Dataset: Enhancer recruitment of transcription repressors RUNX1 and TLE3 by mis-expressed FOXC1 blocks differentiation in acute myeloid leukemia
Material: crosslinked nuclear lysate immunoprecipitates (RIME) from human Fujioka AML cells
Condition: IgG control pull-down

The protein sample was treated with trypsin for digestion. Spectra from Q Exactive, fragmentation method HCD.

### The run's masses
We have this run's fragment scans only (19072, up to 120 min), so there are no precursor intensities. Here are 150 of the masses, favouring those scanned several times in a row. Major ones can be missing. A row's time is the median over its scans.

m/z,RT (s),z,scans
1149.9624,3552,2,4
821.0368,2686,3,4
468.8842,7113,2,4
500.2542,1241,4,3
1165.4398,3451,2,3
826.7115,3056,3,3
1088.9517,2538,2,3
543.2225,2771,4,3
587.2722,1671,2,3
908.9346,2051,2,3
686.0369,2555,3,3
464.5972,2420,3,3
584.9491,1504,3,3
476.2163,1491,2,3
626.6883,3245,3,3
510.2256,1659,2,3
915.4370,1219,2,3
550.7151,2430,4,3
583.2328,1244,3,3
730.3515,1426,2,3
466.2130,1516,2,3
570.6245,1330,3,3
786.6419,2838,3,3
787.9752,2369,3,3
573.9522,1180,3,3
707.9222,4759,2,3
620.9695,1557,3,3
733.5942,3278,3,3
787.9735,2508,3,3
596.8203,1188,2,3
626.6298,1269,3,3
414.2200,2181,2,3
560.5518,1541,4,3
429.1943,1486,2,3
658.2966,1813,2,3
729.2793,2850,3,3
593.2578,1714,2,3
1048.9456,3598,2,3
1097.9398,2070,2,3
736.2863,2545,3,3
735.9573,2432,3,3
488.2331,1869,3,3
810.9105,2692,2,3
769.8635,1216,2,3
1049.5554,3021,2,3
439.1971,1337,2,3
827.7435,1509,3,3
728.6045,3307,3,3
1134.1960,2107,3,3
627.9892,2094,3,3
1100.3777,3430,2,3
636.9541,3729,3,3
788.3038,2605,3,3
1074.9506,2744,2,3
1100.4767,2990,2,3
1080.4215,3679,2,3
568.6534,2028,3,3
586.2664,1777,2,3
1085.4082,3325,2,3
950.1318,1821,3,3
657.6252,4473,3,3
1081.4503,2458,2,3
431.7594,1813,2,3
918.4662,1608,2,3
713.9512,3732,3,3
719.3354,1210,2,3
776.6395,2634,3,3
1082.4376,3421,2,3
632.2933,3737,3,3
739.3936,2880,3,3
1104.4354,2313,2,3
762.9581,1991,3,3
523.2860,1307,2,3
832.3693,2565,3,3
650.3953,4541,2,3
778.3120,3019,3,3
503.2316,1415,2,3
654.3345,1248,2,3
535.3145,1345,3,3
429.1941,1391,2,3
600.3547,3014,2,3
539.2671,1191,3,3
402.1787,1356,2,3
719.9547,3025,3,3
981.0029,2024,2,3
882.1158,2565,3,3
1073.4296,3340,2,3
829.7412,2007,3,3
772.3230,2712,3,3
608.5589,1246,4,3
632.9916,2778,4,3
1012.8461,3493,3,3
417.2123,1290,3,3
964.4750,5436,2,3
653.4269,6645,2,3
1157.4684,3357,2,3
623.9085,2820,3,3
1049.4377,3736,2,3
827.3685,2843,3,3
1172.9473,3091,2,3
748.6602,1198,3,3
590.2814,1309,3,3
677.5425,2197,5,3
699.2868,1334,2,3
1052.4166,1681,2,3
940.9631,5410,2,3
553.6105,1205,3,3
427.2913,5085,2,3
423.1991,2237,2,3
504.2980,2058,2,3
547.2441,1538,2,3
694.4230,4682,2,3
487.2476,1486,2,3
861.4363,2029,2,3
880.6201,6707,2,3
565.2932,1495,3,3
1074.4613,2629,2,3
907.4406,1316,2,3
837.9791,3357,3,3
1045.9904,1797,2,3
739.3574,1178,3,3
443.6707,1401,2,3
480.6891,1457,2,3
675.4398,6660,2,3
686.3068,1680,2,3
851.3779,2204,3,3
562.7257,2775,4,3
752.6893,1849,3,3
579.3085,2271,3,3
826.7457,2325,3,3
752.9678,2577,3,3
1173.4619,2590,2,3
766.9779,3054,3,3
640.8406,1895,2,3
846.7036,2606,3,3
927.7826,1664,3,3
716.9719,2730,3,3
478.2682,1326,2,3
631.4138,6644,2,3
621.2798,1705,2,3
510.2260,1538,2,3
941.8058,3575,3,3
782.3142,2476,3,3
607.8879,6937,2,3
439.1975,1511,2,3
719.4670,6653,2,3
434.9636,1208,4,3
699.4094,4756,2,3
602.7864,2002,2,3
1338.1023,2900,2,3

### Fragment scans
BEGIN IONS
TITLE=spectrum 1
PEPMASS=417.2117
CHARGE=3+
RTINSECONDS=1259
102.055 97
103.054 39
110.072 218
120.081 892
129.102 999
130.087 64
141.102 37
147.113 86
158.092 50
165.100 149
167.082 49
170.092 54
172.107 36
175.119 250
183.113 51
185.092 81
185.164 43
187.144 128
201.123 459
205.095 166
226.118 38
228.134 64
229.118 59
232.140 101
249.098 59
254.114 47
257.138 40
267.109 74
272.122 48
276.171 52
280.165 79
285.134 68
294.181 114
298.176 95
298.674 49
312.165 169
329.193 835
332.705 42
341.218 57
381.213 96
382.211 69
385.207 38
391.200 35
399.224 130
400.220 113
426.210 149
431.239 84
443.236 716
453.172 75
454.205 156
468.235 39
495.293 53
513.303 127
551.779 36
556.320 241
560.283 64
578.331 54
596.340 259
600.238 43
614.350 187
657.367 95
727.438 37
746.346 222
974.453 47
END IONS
Best hit: FKDLGEEHFK
Probability correct: 99%
Alternatives: -
Source protein: Albumin (ALB, P02769, Bos taurus), a common contaminant
Matched peaks: E immonium = 102.055, H immonium = 110.072, F immonium = 120.081, y1-H2O = 129.102, y1-NH3 = 130.087, y1 = 147.113, b2 = 276.171, y2 = 294.181, b3 = 391.200, y3 = 431.239, internal GEEH = 453.172, y9++ = 551.779, y4 = 560.283, y6 = 746.346, y8 = 974.453

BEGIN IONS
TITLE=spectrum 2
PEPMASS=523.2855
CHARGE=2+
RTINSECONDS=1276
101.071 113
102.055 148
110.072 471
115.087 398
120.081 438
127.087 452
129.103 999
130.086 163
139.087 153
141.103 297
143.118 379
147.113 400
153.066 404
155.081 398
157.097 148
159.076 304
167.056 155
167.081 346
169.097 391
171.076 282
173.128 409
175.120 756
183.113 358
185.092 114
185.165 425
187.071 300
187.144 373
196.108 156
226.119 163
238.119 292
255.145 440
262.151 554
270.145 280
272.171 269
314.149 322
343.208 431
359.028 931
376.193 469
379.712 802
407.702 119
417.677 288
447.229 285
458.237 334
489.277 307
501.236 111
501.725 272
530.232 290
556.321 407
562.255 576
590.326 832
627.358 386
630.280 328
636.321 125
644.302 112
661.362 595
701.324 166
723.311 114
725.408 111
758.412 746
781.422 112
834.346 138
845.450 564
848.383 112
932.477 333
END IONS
Best hit: LSSPATLNSR
Probability correct: 99%
Alternatives: -
Source protein: Trypsin (P00761, Sus scrofa), a common contaminant
Matched peaks: a2 = 173.128, y1 = 175.120, b2-H2O = 183.113, y2 = 262.151, b3-H2O = 270.145, y3 = 376.193, y7++ = 379.712, y9-NH3++ = 458.237, y4 = 489.277, y5 = 590.326, y6 = 661.362, y7 = 758.412, y8 = 845.450, y9 = 932.477

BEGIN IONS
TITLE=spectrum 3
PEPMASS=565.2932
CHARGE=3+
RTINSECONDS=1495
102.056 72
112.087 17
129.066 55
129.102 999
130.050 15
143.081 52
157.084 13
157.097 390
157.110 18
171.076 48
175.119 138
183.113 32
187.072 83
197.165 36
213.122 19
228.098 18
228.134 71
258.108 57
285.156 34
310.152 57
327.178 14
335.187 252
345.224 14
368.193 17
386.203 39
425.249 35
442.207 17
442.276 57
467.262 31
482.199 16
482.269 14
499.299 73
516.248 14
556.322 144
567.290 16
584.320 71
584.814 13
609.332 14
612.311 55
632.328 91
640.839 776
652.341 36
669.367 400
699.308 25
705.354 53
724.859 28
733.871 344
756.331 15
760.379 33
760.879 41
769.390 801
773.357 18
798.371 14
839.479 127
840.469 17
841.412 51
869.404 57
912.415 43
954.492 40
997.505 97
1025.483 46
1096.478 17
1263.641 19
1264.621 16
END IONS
Best hit: AGVGEGGGGGGRLGH[+15.9949]GRAR
Probability correct: 70%
Alternatives: -
Source protein: Inactive phospholipase C-like protein 2 (PLCL2, Q9UPR0), if the peptide is right
Matched peaks: E immonium = 102.056, R-NH3 immonium = 112.087, b2 = 129.066, y1-H2O = 157.110, y1 = 175.119, b3 = 228.134, b4 = 285.156, y14-NH3++ = 632.328, y14++ = 640.839, b10 = 699.308, y15++ = 705.354, b17++ = 724.859, y16++ = 733.871, b11 = 756.331, b18++ = 760.379, b18++ isotope = 760.879, y14-NH3 = 1263.641

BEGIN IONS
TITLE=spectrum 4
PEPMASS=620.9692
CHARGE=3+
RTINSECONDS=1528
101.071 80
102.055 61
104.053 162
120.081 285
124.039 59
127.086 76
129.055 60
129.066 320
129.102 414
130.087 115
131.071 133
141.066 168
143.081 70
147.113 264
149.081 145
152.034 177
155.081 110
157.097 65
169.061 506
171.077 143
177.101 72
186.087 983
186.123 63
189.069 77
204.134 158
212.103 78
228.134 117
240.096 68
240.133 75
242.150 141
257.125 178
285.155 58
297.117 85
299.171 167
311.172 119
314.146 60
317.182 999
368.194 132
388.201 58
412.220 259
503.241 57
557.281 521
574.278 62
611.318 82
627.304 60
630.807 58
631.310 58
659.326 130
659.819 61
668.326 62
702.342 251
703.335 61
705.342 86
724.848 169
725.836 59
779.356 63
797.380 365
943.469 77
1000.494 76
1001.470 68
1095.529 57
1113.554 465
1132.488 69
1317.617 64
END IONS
Best hit: GQAGVMGFP[+15.9949]GP[+15.9949]KGAAGEP[+15.9949]GK
Probability correct: 75%
Alternatives: -
Source protein: Collagen alpha-1(I) chain (COL1A1, P02452), if the peptide is right
Matched peaks: Q immonium = 101.071, E immonium = 102.055, M immonium = 104.053, F immonium = 120.081, internal AG = 129.066, y1-H2O = 129.102, y1-NH3 = 130.087, internal AA = 143.081, y1 = 147.113, internal GV = 157.097, b2-NH3 = 169.061, internal P[+15.9949]G = 171.077, b2 = 186.087, y2-H2O = 186.123, internal MG = 189.069, y2 = 204.134, internal AGV = 228.134, b3-NH3 = 240.096, internal P[+15.9949]K = 242.150, b3 = 257.125, b4-NH3 = 297.117, y3-H2O = 299.171, b4 = 314.146, y3 = 317.182, internal P[+15.9949]GP[+15.9949]K = 412.220, y5 = 503.241, y12++ = 557.281, y6 = 574.278, y7-H2O = 627.304, y14++ = 659.326, y8 = 702.342, y15++ = 724.848, y12 = 1113.554

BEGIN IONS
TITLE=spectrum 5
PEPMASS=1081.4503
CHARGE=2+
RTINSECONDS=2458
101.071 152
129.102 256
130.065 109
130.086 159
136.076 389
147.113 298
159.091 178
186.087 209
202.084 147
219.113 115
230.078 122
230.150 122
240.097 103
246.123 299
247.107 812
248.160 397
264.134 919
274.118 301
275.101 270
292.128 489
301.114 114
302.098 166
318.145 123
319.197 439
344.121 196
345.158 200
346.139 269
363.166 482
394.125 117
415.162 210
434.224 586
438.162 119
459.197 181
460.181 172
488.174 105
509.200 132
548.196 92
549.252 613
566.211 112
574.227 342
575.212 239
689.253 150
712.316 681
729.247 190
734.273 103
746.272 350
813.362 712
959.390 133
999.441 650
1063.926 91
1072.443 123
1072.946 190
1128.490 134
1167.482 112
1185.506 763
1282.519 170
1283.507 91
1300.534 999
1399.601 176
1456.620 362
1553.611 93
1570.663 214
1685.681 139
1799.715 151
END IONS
Best hit: QYANDNGVDGEWTYDDATK
Probability correct: 99%
Alternatives: -
Source protein: Immunoglobulin G-binding protein G (spg, P06654, Streptococcus sp.), a common contaminant
Matched peaks: a1 = 101.071, y1-H2O = 129.102, y1-NH3 = 130.086, Y immonium = 136.076, y1 = 147.113, W immonium = 159.091, internal AN = 186.087, internal ND = 230.078, y2-H2O = 230.150, y2 = 248.160, a2 = 264.134, b2-H2O = 274.118, b2-NH3 = 275.101, b2 = 292.128, internal AND = 301.114, internal DGE = 302.098, y3 = 319.197, internal NDN = 344.121, b3-H2O = 345.158, b3-NH3 = 346.139, b3 = 363.166, internal YDD = 394.125, y4 = 434.224, b4-H2O = 459.197, b4-NH3 = 460.181, internal DGEW = 488.174, y5 = 549.252, b5-H2O = 574.227, b5-NH3 = 575.212, b6-NH3 = 689.253, y6 = 712.316, b7-NH3 = 746.272, y7 = 813.362, b9-H2O = 959.390, y8 = 999.441, prec-H2O++ = 1072.443, prec-NH3++ = 1072.946, y9 = 1128.490, y10 = 1185.506, y11-H2O = 1282.519, y11-NH3 = 1283.507, y11 = 1300.534, y12 = 1399.601, y13 = 1456.620, y14 = 1570.663, y15 = 1685.681

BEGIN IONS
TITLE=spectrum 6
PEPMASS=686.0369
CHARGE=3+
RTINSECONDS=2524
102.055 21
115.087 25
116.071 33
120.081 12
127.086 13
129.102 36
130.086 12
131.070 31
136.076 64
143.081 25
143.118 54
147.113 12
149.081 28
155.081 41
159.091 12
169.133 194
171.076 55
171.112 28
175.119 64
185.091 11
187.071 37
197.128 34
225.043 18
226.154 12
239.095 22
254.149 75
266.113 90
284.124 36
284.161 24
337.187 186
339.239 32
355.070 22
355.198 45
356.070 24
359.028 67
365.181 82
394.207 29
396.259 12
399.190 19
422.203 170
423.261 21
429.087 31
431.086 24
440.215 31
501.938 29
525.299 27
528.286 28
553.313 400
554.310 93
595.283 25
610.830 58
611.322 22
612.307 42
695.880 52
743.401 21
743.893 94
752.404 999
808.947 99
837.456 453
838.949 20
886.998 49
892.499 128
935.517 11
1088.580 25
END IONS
Best hit: EGPVGLP[+15.9949]GIDGRPGPIGPAGAR
Probability correct: 90%
Alternatives: -
Source protein: Collagen alpha-2(I) chain (COL1A2, P08123)
Matched peaks: a1 = 102.055, internal GP-CO = 127.086, internal P[+15.9949]G-CO = 143.081, internal GL-CO = 143.118, internal GP = 155.081, internal PV-CO = 169.133, internal P[+15.9949]G = 171.076, internal GL = 171.112, y1 = 175.119, b2 = 187.071, internal PV = 197.128, internal GPV = 254.149, b3-H2O = 266.113, b3 = 284.124, internal GLP[+15.9949] = 284.161, b4-H2O = 365.181, internal P[+15.9949]GID = 399.190, b5-H2O = 422.203, b5 = 440.215, y6 = 528.286, y12++ = 553.313, y13++ = 610.830, internal P[+15.9949]GIDGR = 612.307, y15++ = 695.880, y16-H2O++ = 743.401, y16-NH3++ = 743.893, y16++ = 752.404, y17++ = 808.947, y18++ = 837.456, y19++ = 886.998, y10 = 892.499, y20++ = 935.517

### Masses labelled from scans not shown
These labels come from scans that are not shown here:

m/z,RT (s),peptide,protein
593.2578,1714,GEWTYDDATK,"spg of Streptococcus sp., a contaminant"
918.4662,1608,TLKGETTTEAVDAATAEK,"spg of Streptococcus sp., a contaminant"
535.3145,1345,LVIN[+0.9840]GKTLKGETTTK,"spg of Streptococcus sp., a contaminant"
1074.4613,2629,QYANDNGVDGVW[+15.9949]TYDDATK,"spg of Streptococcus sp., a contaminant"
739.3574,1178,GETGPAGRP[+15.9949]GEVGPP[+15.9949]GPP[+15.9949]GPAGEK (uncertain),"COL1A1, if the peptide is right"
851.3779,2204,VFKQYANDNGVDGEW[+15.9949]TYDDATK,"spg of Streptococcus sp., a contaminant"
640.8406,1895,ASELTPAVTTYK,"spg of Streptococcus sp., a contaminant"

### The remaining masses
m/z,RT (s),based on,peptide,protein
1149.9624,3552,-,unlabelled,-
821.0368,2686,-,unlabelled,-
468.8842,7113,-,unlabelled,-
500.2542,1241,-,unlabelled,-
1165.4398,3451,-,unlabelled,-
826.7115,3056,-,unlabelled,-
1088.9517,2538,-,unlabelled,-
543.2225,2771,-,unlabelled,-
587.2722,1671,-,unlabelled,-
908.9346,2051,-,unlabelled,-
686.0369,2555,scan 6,EGPVGLP[+15.9949]GIDGRPGPIGPAGAR,COL1A2
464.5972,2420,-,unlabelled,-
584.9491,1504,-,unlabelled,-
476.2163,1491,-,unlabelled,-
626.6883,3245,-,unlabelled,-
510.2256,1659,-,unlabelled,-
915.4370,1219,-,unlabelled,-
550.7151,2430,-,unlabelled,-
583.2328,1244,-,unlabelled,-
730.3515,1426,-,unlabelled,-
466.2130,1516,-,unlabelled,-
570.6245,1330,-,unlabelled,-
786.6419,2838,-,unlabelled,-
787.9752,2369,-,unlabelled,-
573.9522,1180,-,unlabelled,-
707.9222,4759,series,"likely an ethoxylated polymer, one of a series 44.026 Da apart in neutral mass",-
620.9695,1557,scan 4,GQAGVMGFP[+15.9949]GP[+15.9949]KGAAGEP[+15.9949]GK (uncertain),"COL1A1, if the peptide is right"
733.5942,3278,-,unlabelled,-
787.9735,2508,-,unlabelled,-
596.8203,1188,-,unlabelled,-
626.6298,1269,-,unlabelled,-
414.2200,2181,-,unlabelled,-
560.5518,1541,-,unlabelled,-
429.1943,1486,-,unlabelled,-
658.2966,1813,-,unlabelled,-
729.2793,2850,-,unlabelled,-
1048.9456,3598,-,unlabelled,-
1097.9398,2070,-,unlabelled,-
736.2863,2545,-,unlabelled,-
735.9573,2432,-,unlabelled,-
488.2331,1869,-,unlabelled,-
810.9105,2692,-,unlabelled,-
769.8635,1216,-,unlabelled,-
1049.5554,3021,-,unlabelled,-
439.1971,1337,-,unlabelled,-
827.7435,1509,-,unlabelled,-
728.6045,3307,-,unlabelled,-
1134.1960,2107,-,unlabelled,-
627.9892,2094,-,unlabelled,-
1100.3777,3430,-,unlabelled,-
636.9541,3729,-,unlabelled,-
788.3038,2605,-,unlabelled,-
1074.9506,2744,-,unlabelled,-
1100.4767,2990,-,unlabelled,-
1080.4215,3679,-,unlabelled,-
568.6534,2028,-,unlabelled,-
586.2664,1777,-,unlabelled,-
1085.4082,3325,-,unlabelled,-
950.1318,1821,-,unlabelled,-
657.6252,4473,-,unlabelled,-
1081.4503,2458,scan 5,QYANDNGVDGEWTYDDATK,"spg of Streptococcus sp., a contaminant"
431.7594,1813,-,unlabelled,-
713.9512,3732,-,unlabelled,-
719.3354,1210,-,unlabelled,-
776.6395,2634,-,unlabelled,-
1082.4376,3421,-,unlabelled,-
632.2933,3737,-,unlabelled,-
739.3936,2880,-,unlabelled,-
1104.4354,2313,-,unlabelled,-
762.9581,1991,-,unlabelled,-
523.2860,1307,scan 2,LSSPATLNSR,"Trypsin (P00761) of Sus scrofa, a contaminant"
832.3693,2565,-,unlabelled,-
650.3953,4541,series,"likely an ethoxylated polymer, one of a series 44.026 Da apart in neutral mass",-
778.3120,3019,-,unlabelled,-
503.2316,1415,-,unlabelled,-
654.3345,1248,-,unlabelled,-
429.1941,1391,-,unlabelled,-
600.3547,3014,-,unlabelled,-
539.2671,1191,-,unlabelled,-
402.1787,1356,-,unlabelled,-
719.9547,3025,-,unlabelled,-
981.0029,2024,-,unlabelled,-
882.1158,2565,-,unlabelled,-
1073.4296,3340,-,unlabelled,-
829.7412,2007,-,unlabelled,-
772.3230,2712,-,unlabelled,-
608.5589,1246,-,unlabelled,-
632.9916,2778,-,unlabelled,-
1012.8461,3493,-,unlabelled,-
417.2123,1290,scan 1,FKDLGEEHFK,"ALB of Bos taurus, a contaminant"
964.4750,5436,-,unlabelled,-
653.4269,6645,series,"likely an ethoxylated polymer, one of a series 44.026 Da apart in neutral mass",-
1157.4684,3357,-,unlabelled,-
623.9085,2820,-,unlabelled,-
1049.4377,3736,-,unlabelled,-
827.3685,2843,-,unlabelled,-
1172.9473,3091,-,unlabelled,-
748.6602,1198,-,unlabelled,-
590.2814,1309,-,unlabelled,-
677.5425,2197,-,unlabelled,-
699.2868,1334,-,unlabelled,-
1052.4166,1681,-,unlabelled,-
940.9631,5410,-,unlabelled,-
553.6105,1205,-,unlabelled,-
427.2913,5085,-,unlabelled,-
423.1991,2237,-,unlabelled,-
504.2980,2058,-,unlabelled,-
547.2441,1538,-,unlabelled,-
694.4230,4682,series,"likely an ethoxylated polymer, one of a series 44.026 Da apart in neutral mass",-
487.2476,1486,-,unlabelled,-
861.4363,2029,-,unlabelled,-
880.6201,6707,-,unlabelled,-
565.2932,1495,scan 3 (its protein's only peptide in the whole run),AGVGEGGGGGGRLGH[+15.9949]GRAR (uncertain),"PLCL2, if the peptide is right (rests on one peptide)"
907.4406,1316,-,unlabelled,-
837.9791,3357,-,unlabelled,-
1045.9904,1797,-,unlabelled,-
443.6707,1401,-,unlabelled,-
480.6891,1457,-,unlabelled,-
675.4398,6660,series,"likely an ethoxylated polymer, one of a series 44.026 Da apart in neutral mass",-
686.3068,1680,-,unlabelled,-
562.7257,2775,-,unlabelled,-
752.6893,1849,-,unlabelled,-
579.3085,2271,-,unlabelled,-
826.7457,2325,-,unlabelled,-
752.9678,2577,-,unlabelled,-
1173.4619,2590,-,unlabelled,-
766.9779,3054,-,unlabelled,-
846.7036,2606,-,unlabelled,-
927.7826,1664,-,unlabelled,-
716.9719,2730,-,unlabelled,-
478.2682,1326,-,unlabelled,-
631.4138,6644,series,"likely an ethoxylated polymer, one of a series 44.026 Da apart in neutral mass",-
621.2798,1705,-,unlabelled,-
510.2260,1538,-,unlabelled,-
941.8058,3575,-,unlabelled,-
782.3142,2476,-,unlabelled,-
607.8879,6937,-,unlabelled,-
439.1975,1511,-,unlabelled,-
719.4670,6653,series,"likely an ethoxylated polymer, one of a series 44.026 Da apart in neutral mass",-
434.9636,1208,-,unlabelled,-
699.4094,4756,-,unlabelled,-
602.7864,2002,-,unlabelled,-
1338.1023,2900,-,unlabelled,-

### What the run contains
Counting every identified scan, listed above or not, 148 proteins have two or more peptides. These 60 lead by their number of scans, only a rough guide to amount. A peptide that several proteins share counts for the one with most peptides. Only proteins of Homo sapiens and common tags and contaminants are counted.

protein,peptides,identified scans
"Immunoglobulin G-binding protein G (spg, P06654, Streptococcus sp.), a common contaminant",86,398
"Collagen alpha-1(I) chain (COL1A1, P02452)",40,123
"Keratin, type I cytoskeletal 10 (KRT10, P13645), a common contaminant",28,44
"Keratin, type II cytoskeletal 1 (KRT1, P04264), a common contaminant",29,42
"Keratin, type II cytoskeletal 2 epidermal (KRT2, P35908), a common contaminant",26,34
"Keratin, type I cytoskeletal 9 (KRT9, P35527), a common contaminant",20,30
"Albumin (ALB, P02769, Bos taurus), a common contaminant",18,23
"Histone H4 (H4C1, P62805)",13,23
"Collagen alpha-2(I) chain (COL1A2, P08123)",10,23
"Apolipoprotein A-I (APOA1, P15497, Bos taurus), a common contaminant",15,16
"Immunoglobulin G-binding protein A (spa, P38507, Staphylococcus aureus), a common contaminant",12,16
"Trypsin (P00761, Sus scrofa), a common contaminant",6,16
"Small ribosomal subunit protein uS13 (RPS18, P62269)",9,13
Immunoglobulin gamma-1 heavy chain (P0DOX5) (or a close relative),3,13
"Transferrin receptor protein 1 (TFRC, P02786)",12,12
"Heat shock cognate 71 kDa protein (HSPA8, P11142)",11,12
"Actin, cytoplasmic 2 (ACTG1, P63261) (or a close relative)",8,11
"Tubulin beta chain (TUBB, P07437)",8,10
"Small ribosomal subunit protein eS19 (RPS19, P39019)",8,9
"Moesin (MSN, P26038)",8,8
"Vimentin (VIM, P08670)",8,8
"Keratin, type II cytoskeletal 5 (KRT5, P13647), a common contaminant",7,8
"Small ribosomal subunit protein uS9 (RPS16, P62249)",7,8
"Histone H2A type 1-B/E (H2AC4, P04908) (or a close relative)",6,8
"Histone H2B type 1-D (H2BC5, P58876) (or a close relative)",5,8
"Collagen alpha-1(III) chain (COL3A1, P02461)",5,8
"Keratin, type I cytoskeletal 14 (KRT14, P02533), a common contaminant",7,7
"Small ribosomal subunit protein uS4 (RPS9, P46781)",7,7
"Pyruvate kinase PKM (PKM, P14618)",7,7
"Histone H1.4 (H1-4, P10412)",6,7
"Cathepsin D (CTSD, P07339)",6,7
"Histone H1.5 (H1-5, P16401)",5,7
"Glyceraldehyde-3-phosphate dehydrogenase (GAPDH, P04406)",6,6
"Peptidyl-prolyl cis-trans isomerase A (PPIA, P62937)",6,6
"Lysosomal alpha-mannosidase (MAN2B1, O00754)",6,6
"Peroxisomal multifunctional enzyme type 2 (HSD17B4, P51659)",6,6
"Alpha-enolase (ENO1, P06733)",6,6
"Tubulin alpha-1A chain (TUBA1A, Q71U36) (or a close relative)",6,6
"ATP synthase F(1) complex subunit alpha, mitochondrial (ATP5F1A, P25705)",6,6
"Elongation factor 1-alpha 1 (EEF1A1, P68104) (or a close relative)",5,6
"Large ribosomal subunit protein eL13 (RPL13, P26373)",5,6
"Profilin-1 (PFN1, P07737)",5,5
"Small ribosomal subunit protein uS15 (RPS13, P62277)",5,5
"Prohibitin-2 (PHB2, Q99623)",5,5
"Heat shock protein HSP 90-beta (HSP90AB1, P08238)",5,5
"Heterogeneous nuclear ribonucleoproteins A2/B1 (HNRNPA2B1, P22626)",5,5
"Complement C3 (C3, Q2UVX4, Bos taurus), a common contaminant",5,5
"Large ribosomal subunit protein uL6 (RPL9, P32969)",4,5
Immunoglobulin lambda-1 light chain (P0DOX8) (or a close relative),3,5
"Immunoglobulin heavy constant gamma 2 (IGHG2, P01859)",2,5
"Large ribosomal subunit protein uL1 (RPL10A, P62906)",4,4
"Catalase (CAT, P04040)",4,4
"Keratin, type II cytoskeletal 6A (KRT6A, P02538), a common contaminant",4,4
"Large ribosomal subunit protein uL18 (RPL5, P46777)",4,4
"Histone H2A.Z (H2AZ1, P0C0S5) (or a close relative)",4,4
"Peroxiredoxin-1 (PRDX1, Q06830)",4,4
"Small ribosomal subunit protein eS10 (RPS10, P46783)",4,4
"Vinculin (VCL, P18206)",4,4
"Nucleolin (NCL, P19338)",4,4
"Prohibitin 1 (PHB1, P35232)",4,4